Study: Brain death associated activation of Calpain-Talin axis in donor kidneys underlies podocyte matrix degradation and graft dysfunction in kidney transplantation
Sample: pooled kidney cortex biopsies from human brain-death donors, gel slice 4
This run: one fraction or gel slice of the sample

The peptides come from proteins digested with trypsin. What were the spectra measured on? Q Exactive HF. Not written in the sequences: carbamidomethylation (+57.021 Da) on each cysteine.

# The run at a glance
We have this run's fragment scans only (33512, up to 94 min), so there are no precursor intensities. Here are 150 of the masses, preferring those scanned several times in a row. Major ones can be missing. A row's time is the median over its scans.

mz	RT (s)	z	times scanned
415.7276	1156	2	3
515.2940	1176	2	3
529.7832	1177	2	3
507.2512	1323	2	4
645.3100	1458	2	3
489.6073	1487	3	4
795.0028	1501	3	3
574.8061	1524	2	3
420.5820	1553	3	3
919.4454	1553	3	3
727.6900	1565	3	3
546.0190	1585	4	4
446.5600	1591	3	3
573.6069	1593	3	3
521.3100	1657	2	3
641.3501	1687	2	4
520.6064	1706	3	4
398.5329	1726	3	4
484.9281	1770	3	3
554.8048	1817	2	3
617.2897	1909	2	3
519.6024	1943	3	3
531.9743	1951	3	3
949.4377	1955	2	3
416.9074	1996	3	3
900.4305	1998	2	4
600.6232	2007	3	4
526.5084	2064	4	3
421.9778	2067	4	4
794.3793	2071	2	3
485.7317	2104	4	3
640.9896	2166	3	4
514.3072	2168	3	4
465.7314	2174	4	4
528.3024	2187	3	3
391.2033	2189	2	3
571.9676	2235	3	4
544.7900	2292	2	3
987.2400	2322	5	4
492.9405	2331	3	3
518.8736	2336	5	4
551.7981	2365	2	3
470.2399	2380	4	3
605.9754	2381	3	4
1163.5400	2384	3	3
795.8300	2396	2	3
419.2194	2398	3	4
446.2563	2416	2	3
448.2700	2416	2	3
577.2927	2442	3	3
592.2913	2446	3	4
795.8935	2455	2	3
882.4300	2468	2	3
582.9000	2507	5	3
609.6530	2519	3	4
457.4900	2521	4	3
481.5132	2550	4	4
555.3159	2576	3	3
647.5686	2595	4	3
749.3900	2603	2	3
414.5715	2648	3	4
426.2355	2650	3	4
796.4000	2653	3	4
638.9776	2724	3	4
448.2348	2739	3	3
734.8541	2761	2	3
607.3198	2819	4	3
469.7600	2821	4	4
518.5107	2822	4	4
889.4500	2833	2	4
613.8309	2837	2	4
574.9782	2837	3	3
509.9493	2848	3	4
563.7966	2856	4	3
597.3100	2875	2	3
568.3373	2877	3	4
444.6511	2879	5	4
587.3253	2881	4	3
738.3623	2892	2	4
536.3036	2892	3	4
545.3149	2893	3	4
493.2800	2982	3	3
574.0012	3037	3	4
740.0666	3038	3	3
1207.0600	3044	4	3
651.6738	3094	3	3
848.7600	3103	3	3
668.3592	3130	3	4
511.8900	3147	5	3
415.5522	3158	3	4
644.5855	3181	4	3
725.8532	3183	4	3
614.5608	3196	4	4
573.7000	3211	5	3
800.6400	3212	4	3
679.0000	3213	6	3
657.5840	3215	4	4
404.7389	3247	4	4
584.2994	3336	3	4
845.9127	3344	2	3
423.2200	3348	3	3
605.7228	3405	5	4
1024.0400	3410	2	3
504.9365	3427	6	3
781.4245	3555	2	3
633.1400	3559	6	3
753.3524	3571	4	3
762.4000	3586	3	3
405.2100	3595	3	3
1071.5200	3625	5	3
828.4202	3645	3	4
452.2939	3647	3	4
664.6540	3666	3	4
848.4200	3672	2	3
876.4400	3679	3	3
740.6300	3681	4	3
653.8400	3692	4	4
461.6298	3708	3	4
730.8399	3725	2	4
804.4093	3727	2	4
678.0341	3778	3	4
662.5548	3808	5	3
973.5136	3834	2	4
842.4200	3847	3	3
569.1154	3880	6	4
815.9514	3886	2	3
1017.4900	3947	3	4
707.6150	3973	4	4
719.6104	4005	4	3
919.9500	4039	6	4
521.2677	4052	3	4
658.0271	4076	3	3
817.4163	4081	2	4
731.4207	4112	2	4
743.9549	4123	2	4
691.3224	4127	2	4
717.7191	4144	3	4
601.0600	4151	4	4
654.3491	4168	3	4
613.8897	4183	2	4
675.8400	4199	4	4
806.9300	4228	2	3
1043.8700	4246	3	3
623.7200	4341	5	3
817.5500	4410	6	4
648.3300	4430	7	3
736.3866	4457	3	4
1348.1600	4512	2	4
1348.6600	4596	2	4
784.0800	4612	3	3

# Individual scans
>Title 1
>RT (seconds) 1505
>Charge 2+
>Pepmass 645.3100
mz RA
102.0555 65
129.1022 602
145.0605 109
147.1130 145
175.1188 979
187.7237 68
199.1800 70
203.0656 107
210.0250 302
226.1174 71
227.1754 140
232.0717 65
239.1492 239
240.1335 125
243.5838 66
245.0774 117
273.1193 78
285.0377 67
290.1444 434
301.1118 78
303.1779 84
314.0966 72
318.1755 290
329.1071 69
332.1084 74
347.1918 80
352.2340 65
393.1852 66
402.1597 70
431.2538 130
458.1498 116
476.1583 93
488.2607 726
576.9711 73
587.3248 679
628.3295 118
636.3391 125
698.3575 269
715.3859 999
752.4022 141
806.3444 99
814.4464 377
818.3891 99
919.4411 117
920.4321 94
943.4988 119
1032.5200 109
Peptide candidates:
- SGSDEVQVGQQR	very strong, 99%
Peak annotations: y(6) (715.3859), y(1) (175.1188), y(4) (488.2607), y(5) (587.3248), y(7) (814.4464), y(6)-NH3 (698.3575), y(8) (943.4988), internal-DE (245.0774), b(5)-H2O (458.1498), b(2) (145.0605), internal-SD (203.0656), b(5) (476.1583), y(2) (303.1779), internal-SDE (332.1084), internal-SDE-H2O (314.0966), b(4)-H2O (329.1071), immonium E (102.0555)

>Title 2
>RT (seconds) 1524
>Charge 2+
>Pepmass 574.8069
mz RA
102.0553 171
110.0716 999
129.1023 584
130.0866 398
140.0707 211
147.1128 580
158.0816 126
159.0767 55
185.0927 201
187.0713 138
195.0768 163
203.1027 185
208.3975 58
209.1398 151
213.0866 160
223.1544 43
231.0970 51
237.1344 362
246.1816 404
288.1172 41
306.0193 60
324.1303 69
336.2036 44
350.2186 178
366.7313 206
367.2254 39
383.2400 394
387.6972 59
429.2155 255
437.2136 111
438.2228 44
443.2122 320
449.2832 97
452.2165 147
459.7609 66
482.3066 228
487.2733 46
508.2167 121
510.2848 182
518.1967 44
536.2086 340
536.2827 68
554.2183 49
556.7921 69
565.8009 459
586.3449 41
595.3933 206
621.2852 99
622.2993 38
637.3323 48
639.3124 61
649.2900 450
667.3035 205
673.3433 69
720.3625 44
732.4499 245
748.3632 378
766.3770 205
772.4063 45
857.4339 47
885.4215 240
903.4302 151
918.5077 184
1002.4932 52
Peptide candidates:
- ETGEHLVHVK	very strong, 99%
Peak annotations: immonium H (110.0716), y(1)-H2O (129.1023), y(1) (147.1128), precursor-H2O++ (565.8009), b(6)-H2O (649.2900), y(2) (246.1816), y(1)-NH3 (130.0866), y(3) (383.2400), b(7)-H2O (748.3632), internal-VH (237.1344), b(5)-H2O (536.2086), b(8)-H2O++ (443.2122), y(6) (732.4499), b(8)-H2O (885.4215), y(4) (482.3066), y(5) (595.3933), y(6)++ (366.7313), b(6) (667.3035), b(7) (766.3770), a(2) (203.1027), y(8) (918.5077), y(9)++ (510.2848), internal-HLV (350.2186), a(1) (102.0553), b(2)-H2O (213.0866), internal-VH-CO (209.1398), b(8) (903.4302), b(8)++ (452.2165), internal-GE (187.0713), internal-GEHL (437.2136), internal-LVHV (449.2832), internal-GEH (324.1303), y(8)++ (459.7609), a(6) (639.3124), internal-TG (159.0767), b(9) (1002.4932), b(2) (231.0970), b(5) (554.2183), internal-HLVH (487.2733), internal-VHV (336.2036), b(3) (288.1172)

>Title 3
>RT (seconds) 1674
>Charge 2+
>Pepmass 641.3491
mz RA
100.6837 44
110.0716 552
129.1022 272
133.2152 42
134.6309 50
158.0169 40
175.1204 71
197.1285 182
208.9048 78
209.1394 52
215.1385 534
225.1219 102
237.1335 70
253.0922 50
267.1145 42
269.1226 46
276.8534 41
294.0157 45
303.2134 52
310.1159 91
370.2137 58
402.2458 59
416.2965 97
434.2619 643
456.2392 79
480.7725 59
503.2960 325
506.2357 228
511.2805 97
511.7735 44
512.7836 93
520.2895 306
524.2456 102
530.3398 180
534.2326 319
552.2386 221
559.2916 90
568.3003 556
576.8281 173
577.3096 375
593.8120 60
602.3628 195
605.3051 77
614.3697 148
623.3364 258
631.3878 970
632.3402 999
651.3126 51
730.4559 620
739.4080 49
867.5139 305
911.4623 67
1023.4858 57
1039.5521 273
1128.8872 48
Peptide candidates:
- ELGDHVTNLRK	very strong, 99%
Peak annotations: precursor-H2O++ (632.3402), y(5) (631.3878), y(7)++ (434.2619), y(6) (730.4559), b(10)++ (568.3003), immonium H (110.0716), a(2) (215.1385), b(5)-H2O (534.2326), y(9)++ (520.2895), y(7) (867.5139), y(9) (1039.5521), y(1)-H2O (129.1022), b(5) (552.2386), y(4) (530.3398), y(10)++ (576.8281), y(5)-NH3 (614.3697), a(5) (524.2456), b(2)-H2O (225.1219), y(9)-H2O++ (511.2805), y(3) (416.2965), internal-GDH (310.1159), b(10)-H2O++ (559.2916), internal-HV (237.1335), y(2) (303.2134), internal-HV-CO (209.1394), b(6) (651.3126), internal-DH (253.0922), y(9)-NH3++ (511.7735)

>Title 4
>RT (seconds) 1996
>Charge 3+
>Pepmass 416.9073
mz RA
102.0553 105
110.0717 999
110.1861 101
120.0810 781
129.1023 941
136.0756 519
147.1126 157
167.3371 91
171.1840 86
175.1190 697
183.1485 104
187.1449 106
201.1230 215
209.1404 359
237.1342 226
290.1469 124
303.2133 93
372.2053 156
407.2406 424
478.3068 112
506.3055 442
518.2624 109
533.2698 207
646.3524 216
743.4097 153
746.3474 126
Peptide candidates:
- HVLGVPLDDRK	very strong, 99%
Peak annotations: immonium H (110.0717), y(1)-H2O (129.1023), b(5) (506.3055), b(4) (407.2406), a(2) (209.1404), b(2) (237.1342), y(5) (646.3524), y(4) (533.2698), y(1) (147.1126), y(6)++ (372.2053), y(6) (743.4097), y(2) (303.2133)

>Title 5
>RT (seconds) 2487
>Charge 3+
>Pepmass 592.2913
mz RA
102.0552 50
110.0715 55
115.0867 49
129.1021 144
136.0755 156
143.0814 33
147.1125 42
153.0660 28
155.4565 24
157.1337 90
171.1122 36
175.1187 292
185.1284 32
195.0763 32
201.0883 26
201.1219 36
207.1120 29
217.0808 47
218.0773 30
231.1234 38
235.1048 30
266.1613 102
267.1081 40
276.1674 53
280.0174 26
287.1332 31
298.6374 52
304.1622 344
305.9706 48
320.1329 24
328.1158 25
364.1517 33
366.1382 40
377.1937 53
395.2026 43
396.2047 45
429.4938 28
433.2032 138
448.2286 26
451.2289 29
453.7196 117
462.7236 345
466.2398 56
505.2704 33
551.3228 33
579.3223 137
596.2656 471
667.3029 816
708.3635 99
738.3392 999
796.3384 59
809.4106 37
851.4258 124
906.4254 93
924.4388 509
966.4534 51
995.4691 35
Peptide candidates:
- KHEAIETDIAAYEER	very strong, 99%
Peak annotations: y(6) (738.3392), y(5) (667.3029), b(8) (924.4388), y(4) (596.2656), b(8)++ (462.7236), y(2) (304.1622), y(1) (175.1187), immonium Y (136.0755), y(3) (433.2032), b(5) (579.3223), y(7) (851.4258), b(8)-H2O++ (453.7196), b(2) (266.1613), b(6) (708.3635), b(8)-H2O (906.4254), internal-AI-CO (157.1337), b(4) (466.2398), immonium H (110.0715), b(3)-H2O (377.1937), y(4)++ (298.6374), y(8) (966.4534), immonium E (102.0552), internal-AA-CO (115.0867), internal-TD (217.0808), b(7)-H2O++ (396.2047), b(3) (395.2026), internal-HE (267.1081), b(7) (809.4106), internal-AA (143.0814), internal-AYE (364.1517), internal-AI (185.1284), y(2)-NH3 (287.1332), internal-AY (235.1048), internal-AY-CO (207.1120), internal-HEAI (451.2289), b(4)-H2O (448.2286), internal-EA (201.0883)

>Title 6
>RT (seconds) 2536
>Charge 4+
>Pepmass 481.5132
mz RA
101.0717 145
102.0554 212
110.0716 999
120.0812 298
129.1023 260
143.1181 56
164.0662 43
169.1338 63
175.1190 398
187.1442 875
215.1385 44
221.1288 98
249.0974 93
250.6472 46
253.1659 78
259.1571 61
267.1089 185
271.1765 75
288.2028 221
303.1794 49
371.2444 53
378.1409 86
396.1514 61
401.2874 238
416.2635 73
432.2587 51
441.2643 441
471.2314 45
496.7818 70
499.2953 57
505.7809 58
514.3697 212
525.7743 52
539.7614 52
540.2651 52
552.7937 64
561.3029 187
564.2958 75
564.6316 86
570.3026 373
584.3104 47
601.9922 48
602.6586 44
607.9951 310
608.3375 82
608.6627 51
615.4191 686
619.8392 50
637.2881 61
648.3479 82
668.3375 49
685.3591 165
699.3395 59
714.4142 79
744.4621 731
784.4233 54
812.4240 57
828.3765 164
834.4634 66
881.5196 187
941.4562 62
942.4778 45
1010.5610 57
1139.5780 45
Peptide candidates:
- TLREQGVEEHETLLLR	very strong, 99%
Peak annotations: immonium H (110.0716), a(2) (187.1442), y(6) (744.4621), y(5) (615.4191), y(7)++ (441.2643), y(1) (175.1190), y(9)++ (570.3026), y(15)+++ (607.9951), y(3) (401.2874), y(2) (288.2028), y(4) (514.3697), immonium E (102.0554), y(7) (881.5196), y(9)-H2O++ (561.3029), internal-EH (267.1089), b(6) (685.3591), immonium Q (101.0717), internal-EH-H2O (249.0974), internal-EEH-H2O (378.1409), y(11)++ (648.3479), y(2)-NH3 (271.1765), y(8)-H2O++ (496.7818), internal-EEH (396.1514), y(8)++ (505.7809), y(8) (1010.5610), b(7) (784.4233), b(3) (371.2444), y(7)-H2O++ (432.2587), y(10)++ (619.8392), b(6)-NH3 (668.3375), b(4)++ (250.6472), internal-REQG (471.2314), b(2) (215.1385)

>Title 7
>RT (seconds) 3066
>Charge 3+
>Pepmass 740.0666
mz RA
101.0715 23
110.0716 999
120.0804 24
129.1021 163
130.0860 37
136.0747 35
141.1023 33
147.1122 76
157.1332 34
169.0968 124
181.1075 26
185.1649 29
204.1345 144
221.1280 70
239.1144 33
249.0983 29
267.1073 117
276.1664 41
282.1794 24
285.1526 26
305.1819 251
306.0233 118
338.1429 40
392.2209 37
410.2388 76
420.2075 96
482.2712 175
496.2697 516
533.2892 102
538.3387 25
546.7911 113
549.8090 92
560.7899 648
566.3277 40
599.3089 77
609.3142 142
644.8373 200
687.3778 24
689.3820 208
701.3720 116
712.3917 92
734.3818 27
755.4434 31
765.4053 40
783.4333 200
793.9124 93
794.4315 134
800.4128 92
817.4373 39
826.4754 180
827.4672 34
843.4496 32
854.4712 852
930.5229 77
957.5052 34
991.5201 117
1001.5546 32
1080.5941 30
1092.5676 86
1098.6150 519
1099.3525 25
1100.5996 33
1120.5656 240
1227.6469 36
Peptide candidates:
- RLEAELAAHEPAIQGVLDTGK	very strong, 99%
Peak annotations: immonium H (110.0716), b(8) (854.4712), b(10)++ (560.7899), y(11) (1098.6150), b(9)++ (496.2697), y(3) (305.1819), b(10) (1120.5656), y(7) (689.3820), b(12)++ (644.8373), b(7) (783.4333), a(8) (826.4754), y(1)-H2O (129.1021), y(2) (204.1345), b(11)++ (609.3142), internal-PA (169.0968), b(9) (991.5201), internal-HE (267.1073), b(13)++ (701.3720), y(5) (533.2892), y(4) (420.2075), b(15)++ (793.9124), b(6) (712.3917), y(8)-NH3 (800.4128), y(11)++ (549.8090), y(9) (930.5229), b(5) (599.3089), y(1) (147.1122), internal-PAIQ (410.2388), internal-PAIQGV (566.3277), internal-AHE (338.1429), b(14)++ (765.4053), y(8) (817.4373), y(1)-NH3 (130.0860), b(7)++ (392.2209), y(12) (1227.6469), b(18)++ (957.5052), internal-PA-CO (141.1023), internal-HE-CO (239.1144), b(16)++ (843.4496), y(10) (1001.5546), a(7) (755.4434), y(11)-H2O (1080.5941), internal-HE-H2O (249.0983), precursor-NH3+++ (734.3818), internal-QGV (285.1526), internal-PAI (282.1794), immonium Q (101.0715)

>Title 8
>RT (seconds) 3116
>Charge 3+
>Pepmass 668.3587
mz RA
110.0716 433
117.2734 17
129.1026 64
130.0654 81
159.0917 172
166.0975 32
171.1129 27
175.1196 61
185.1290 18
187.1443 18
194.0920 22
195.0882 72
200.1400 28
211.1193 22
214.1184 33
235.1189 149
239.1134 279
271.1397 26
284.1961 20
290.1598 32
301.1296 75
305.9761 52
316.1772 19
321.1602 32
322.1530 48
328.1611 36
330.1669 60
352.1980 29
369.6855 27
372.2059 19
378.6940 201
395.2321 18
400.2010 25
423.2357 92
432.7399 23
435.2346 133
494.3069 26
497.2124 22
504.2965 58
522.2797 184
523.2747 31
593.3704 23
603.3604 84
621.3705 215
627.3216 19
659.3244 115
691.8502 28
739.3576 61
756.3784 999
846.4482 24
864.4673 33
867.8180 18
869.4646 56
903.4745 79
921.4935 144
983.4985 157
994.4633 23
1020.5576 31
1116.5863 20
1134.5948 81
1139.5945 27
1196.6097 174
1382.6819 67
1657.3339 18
Peptide candidates:
- HTIAVVWGGVNIPHSPYR	very strong, 99%
Peak annotations: y(6) (756.3784), immonium H (110.0716), b(2) (239.1134), b(6) (621.3705), y(6)++ (378.6940), y(11) (1196.6097), immonium W (159.0917), y(8) (983.4985), internal-PH (235.1189), b(9) (921.4935), y(3) (435.2346), y(5) (659.3244), b(4) (423.2357), b(6)-H2O (603.3604), b(11) (1134.5948), b(9)-H2O (903.4745), internal-WGG (301.1296), y(12) (1382.6819), y(1) (175.1196), y(6)-NH3 (739.3576), y(5)++ (330.1669), b(5)-H2O (504.2965), y(7) (869.4646), internal-PHS (322.1530), internal-GGVN (328.1611), b(8) (864.4673), internal-VN (214.1184), y(2)-NH3 (321.1602), b(10) (1020.5576), b(3) (352.1980), y(12)++ (691.8502), y(6)-H2O++ (369.6855), y(10) (1139.5945), internal-AV (171.1129), internal-GVN (271.1397), b(8)++ (432.7399), a(2) (211.1193), b(11)-H2O (1116.5863), internal-IAV (284.1961), internal-IA (185.1290)

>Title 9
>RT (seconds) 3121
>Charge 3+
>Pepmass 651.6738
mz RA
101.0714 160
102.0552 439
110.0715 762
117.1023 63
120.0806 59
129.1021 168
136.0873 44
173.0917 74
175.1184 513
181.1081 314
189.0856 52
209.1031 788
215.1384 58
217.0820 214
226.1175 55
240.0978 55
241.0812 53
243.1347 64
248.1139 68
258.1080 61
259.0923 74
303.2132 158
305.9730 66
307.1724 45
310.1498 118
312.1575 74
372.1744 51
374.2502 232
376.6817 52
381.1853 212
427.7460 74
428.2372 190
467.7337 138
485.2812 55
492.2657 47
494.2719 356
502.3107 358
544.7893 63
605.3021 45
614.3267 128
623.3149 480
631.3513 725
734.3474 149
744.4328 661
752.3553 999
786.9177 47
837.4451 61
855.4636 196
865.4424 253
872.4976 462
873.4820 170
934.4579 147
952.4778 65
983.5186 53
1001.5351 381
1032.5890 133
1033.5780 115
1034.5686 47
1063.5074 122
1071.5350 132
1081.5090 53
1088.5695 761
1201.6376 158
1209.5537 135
Peptide candidates:
- HATALEELSEQLEQAKR	very strong, 99%
Peak annotations: b(7) (752.3553), b(2) (209.1031), immonium H (110.0715), y(9) (1088.5695), y(5) (631.3513), y(6) (744.4328), y(1) (175.1184), b(6) (623.3149), y(7) (872.4976), immonium E (102.0552), y(8) (1001.5351), y(4) (502.3107), b(5) (494.2719), a(2) (181.1081), b(8) (865.4424), y(3) (374.2502), internal-SE (217.0820), b(4) (381.1853), y(7)-NH3 (855.4636), y(7)-NH3++ (428.2372), immonium Q (101.0714), y(10) (1201.6376), y(2) (303.2132), b(7)-H2O (734.3474), b(9)-H2O (934.4579), b(9)-H2O++ (467.7337), b(11) (1209.5537), y(9)-NH3 (1071.5350), y(5)-NH3 (614.3267), b(10)-H2O (1063.5074), b(3) (310.1498), internal-AT (173.0917), internal-EE (259.0923), y(7)-H2O++ (427.7460), b(6)++ (312.1575), b(9) (952.4778), internal-LE (243.1347), y(9)++ (544.7893), a(8) (837.4451), internal-EQ (258.1080), internal-LE-CO (215.1384), y(4)-NH3 (485.2812), internal-EQ-H2O (240.0978), internal-EE-H2O (241.0812), y(8)-H2O (983.5186), b(10) (1081.5090), b(7)++ (376.6817), internal-SE-CO (189.0856), internal-LEE (372.1744), y(13)++ (786.9177), y(8)-H2O++ (492.2657), y(5)-H2O++ (307.1724)

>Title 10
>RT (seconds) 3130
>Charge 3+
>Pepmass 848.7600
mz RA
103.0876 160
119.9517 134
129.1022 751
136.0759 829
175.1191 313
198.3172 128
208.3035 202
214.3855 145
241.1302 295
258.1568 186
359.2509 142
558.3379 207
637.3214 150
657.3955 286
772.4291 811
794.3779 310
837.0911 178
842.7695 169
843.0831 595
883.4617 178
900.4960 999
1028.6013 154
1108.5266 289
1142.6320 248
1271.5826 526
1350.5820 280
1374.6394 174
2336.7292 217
Peptide candidates:
- TRPEFYLNSYMNKQDVVNAVR	very strong, 99%
Peak annotations: y(8) (900.4960), immonium Y (136.0759), y(7) (772.4291), precursor-NH3+++ (843.0831), b(10) (1271.5826), y(1) (175.1191), b(6) (794.3779), b(2)-NH3 (241.1302), b(9) (1108.5266), y(6) (657.3955), y(10) (1142.6320), y(5) (558.3379), b(2) (258.1568), y(8)-NH3 (883.4617), precursor-H2O+++ (842.7695), y(9) (1028.6013)

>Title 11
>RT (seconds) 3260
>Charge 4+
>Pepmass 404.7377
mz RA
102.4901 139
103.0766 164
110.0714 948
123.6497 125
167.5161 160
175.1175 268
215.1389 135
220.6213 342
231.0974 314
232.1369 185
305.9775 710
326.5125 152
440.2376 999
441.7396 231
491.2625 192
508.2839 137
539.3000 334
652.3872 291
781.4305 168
Peptide candidates:
- KLEHLITELVHQR	very strong, 99%
Peak annotations: y(3) (440.2376), immonium H (110.0714), y(3)++ (220.6213), y(4) (539.3000), internal-TE (231.0974), y(5) (652.3872), y(1) (175.1175), y(7)++ (441.7396), b(4)-NH3 (491.2625), y(6) (781.4305), b(4) (508.2839), internal-IT (215.1389)

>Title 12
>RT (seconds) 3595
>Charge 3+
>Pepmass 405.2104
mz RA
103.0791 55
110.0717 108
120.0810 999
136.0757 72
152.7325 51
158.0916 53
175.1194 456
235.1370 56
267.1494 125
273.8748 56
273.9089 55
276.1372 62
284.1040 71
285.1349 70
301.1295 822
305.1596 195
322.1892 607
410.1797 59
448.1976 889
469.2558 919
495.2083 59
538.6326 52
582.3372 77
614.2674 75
Peptide candidates:
- YHFPSLFFR	very strong, 99%
Peak annotations: immonium F (120.0810), y(3) (469.2558), b(3) (448.1976), b(2) (301.1295), y(2) (322.1892), y(1) (175.1194), y(2)-NH3 (305.1596), immonium H (110.0717), y(4) (582.3372), b(5)-H2O (614.2674), immonium Y (136.0757), internal-HF (285.1349), y(1)-NH3 (158.0916)

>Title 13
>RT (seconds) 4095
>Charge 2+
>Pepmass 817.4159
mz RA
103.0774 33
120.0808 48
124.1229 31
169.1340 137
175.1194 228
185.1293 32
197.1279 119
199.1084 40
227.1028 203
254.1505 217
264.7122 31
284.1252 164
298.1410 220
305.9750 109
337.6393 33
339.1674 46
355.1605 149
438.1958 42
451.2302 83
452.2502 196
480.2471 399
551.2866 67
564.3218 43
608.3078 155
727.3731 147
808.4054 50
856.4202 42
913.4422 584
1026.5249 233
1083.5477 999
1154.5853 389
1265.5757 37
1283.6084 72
Peptide candidates:
- (+26.02)-LGGPEAGLGEYLFER	strong, 90%
Peak annotations: y(9) (1083.5477), y(7) (913.4422), b(5) (480.2471), y(10) (1154.5853), y(8) (1026.5249), y(1) (175.1194), internal-PEA (298.1410), b(3) (254.1505), internal-PE (227.1028), a(5) (452.2502), internal-GPE (284.1252), b(7) (608.3078), internal-GPEA (355.1605), y(5) (727.3731), a(2) (169.1340), b(2) (197.1279), y(3) (451.2302), b(6) (551.2866), precursor-H2O++ (808.4054), immonium F (120.0808), y(6) (856.4202), internal-PE-CO (199.1084)

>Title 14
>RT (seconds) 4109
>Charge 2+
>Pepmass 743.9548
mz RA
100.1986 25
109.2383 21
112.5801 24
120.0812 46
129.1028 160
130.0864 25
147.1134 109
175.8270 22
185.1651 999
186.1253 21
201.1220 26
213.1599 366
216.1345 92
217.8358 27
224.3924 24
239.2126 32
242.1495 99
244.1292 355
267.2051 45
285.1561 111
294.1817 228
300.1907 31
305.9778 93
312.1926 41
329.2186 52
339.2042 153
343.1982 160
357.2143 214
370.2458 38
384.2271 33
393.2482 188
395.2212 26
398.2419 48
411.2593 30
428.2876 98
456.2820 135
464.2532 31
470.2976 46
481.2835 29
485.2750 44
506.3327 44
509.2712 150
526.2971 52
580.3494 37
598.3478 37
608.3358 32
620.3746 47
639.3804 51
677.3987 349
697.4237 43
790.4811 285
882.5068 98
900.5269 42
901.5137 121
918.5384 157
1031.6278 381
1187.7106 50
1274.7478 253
Peptide candidates:
- VISGVLQLGNIVFK	very strong, 99%
Peak annotations: a(2) (185.1651), y(9) (1031.6278), b(2) (213.1599), internal-SGV (244.1292), y(6) (677.3987), y(7) (790.4811), y(12) (1274.7478), y(2) (294.1817), b(4) (357.2143), y(3) (393.2482), y(1)-H2O (129.1028), y(8) (918.5384), b(4)-H2O (339.2042), b(5) (456.2820), y(8)-NH3 (901.5137), internal-LGN (285.1561), y(1) (147.1134), internal-LQ (242.1495), a(5) (428.2876), a(4) (329.2186), y(11) (1187.7106), internal-GVLQ (398.2419), y(5) (620.3746), immonium F (120.0812), y(4) (506.3327), b(7) (697.4237), internal-GNIV (384.2271), b(3) (300.1907), internal-IS (201.1220), y(1)-NH3 (130.0864)

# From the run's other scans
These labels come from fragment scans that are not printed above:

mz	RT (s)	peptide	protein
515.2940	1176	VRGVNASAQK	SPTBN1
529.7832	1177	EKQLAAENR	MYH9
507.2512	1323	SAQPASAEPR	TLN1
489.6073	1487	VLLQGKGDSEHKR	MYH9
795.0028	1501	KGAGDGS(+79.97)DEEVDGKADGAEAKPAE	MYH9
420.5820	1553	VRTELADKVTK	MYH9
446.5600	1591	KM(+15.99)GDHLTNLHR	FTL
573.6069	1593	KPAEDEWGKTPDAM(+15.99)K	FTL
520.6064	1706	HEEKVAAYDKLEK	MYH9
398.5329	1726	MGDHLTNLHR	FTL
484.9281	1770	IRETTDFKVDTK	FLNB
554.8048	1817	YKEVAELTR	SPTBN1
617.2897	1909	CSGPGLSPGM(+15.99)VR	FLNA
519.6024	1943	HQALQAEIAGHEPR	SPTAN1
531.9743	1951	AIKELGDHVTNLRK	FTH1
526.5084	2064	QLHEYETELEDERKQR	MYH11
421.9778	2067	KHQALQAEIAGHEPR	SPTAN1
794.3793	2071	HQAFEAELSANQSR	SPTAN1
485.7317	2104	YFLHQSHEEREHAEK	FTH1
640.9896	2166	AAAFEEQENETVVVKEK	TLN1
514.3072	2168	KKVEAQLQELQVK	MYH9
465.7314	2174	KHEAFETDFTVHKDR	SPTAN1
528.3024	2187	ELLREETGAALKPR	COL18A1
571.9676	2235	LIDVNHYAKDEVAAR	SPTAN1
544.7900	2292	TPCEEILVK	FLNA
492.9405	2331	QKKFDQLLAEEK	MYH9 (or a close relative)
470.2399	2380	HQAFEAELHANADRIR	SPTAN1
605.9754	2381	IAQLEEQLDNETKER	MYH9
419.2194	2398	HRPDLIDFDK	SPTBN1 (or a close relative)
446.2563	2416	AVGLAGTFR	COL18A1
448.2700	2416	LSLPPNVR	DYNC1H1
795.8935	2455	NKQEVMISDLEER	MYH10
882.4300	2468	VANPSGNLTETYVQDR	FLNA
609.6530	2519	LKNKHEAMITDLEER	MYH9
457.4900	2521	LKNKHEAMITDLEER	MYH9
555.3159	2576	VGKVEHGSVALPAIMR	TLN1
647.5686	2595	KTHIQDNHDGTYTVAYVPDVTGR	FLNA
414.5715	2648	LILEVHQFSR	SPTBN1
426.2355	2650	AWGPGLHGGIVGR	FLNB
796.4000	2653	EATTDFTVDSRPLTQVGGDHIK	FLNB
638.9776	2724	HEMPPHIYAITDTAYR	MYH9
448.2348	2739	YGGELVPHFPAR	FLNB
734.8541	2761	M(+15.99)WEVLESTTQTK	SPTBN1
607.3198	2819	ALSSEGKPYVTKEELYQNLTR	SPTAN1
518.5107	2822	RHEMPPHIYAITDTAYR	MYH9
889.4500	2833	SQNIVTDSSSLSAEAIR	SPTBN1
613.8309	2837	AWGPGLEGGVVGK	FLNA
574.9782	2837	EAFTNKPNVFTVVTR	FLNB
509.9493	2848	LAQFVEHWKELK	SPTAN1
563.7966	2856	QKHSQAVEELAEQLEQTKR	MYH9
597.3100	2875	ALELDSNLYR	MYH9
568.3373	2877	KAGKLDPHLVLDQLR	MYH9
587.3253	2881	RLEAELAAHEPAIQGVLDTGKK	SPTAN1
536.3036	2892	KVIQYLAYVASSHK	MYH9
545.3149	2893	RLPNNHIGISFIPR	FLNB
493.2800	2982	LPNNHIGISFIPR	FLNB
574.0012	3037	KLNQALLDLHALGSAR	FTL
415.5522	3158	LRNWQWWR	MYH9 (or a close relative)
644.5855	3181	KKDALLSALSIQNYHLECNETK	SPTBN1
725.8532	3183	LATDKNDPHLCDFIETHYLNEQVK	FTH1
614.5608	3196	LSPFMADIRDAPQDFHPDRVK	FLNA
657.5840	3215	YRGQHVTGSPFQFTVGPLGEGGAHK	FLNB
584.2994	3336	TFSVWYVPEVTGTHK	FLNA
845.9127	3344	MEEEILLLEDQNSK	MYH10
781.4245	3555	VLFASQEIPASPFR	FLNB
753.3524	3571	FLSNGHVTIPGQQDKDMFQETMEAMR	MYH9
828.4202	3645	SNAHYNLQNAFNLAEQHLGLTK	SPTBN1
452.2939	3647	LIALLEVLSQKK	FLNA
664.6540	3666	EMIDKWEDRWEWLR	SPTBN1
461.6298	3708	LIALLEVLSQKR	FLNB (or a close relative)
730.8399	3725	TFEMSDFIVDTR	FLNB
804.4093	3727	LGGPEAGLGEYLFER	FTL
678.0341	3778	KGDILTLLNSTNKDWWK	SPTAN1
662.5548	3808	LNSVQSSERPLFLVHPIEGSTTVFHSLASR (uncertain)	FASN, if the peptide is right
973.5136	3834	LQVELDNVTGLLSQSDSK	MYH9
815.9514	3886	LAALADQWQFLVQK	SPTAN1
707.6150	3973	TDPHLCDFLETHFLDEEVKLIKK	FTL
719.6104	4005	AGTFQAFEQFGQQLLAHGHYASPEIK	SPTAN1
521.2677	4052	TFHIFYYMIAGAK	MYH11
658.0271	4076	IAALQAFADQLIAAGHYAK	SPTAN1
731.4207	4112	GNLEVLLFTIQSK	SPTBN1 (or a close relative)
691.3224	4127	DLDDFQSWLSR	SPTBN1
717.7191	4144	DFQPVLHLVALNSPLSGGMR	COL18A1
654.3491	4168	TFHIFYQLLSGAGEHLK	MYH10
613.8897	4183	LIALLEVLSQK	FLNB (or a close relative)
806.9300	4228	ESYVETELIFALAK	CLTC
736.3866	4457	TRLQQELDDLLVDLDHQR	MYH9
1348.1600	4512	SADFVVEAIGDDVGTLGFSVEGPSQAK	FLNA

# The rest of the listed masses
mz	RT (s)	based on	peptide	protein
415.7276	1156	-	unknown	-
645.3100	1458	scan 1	SGSDEVQVGQQR	C3
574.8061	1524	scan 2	ETGEHLVHVK	FLNA
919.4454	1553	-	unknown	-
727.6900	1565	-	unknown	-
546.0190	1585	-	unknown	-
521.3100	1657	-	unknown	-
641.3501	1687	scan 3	ELGDHVTNLRK	FTH1
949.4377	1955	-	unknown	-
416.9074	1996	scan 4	HVLGVPLDDRK	SLC2A2
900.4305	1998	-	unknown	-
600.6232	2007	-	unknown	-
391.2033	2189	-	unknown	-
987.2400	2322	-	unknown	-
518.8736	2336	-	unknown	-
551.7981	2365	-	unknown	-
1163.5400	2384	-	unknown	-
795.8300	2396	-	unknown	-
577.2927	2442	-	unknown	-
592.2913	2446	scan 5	KHEAIETDIAAYEER	SPTBN1
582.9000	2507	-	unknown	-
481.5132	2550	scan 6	TLREQGVEEHETLLLR	TLN1
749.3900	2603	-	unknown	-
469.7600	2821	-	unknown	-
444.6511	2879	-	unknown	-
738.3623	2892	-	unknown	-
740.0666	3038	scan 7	RLEAELAAHEPAIQGVLDTGK	SPTAN1
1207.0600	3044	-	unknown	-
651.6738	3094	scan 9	HATALEELSEQLEQAKR	MYH10
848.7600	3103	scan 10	TRPEFYLNSYMNKQDVVNAVR	COL6A3
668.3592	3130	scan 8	HTIAVVWGGVNIPHSPYR	FLNB
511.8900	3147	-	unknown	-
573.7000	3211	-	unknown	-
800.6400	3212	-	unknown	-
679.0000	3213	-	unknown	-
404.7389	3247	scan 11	KLEHLITELVHQR	DYNC1H1
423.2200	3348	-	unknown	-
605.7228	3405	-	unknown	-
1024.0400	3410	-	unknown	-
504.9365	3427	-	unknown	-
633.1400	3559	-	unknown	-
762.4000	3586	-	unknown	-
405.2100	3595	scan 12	YHFPSLFFR	COL18A1
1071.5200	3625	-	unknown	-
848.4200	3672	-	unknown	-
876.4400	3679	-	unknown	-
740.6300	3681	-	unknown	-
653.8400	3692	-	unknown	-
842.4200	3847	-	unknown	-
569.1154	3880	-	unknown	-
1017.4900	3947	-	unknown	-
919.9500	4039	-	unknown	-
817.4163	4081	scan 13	(+26.02)-LGGPEAGLGEYLFER	FTL
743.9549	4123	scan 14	VISGVLQLGNIVFK	MYH9
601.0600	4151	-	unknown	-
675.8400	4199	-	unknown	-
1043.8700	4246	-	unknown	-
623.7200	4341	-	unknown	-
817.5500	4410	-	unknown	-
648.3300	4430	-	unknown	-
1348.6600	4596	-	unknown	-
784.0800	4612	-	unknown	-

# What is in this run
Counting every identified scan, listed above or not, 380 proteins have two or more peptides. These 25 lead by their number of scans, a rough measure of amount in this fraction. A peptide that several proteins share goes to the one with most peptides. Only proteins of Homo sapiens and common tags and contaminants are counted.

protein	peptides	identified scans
Myosin-9 (MYH9, P35579)	237	554
Spectrin beta chain, non-erythrocytic 1 (SPTBN1, Q01082)	213	444
Spectrin alpha chain, non-erythrocytic 1 (SPTAN1, Q13813)	238	411
Filamin-A (FLNA, P21333)	166	349
Filamin-B (FLNB, O75369)	165	301
Talin-1 (TLN1, Q9Y490)	162	286
Myosin-10 (MYH10, P35580)	131	198
Collagen alpha-3(VI) chain (COL6A3, P12111)	121	166
Myosin-11 (MYH11, P35749)	108	141
Cytoplasmic dynein 1 heavy chain 1 (DYNC1H1, Q14204)	100	113
Clathrin heavy chain 1 (CLTC, Q00610)	77	105
Nuclear mitotic apparatus protein 1 (NUMA1, Q14980)	85	101
Basement membrane-specific heparan sulfate proteoglycan core protein (HSPG2, P98160)	66	76
Fatty acid synthase (FASN, P49327)	63	76
Stalled ribosome sensor GCN1 (GCN1, Q92616)	70	73
Collagen alpha-1(XVIII) chain (COL18A1, P39060)	29	70
DNA-dependent protein kinase catalytic subunit (PRKDC, P78527)	66	69
Ferritin light chain (FTL, P02792)	17	65
Plectin (PLEC, Q15149)	64	64
Fibronectin (FN1, P02751)	54	64
Spectrin beta chain, non-erythrocytic 2 (SPTBN2, O15020)	53	61
Nestin (NES, P48681)	52	59
NAD(P) transhydrogenase, mitochondrial (NNT, Q13423)	42	57
Desmoplakin (DSP, P15924)	53	54
U5 small nuclear ribonucleoprotein 200 kDa helicase (SNRNP200, O75643)	49	52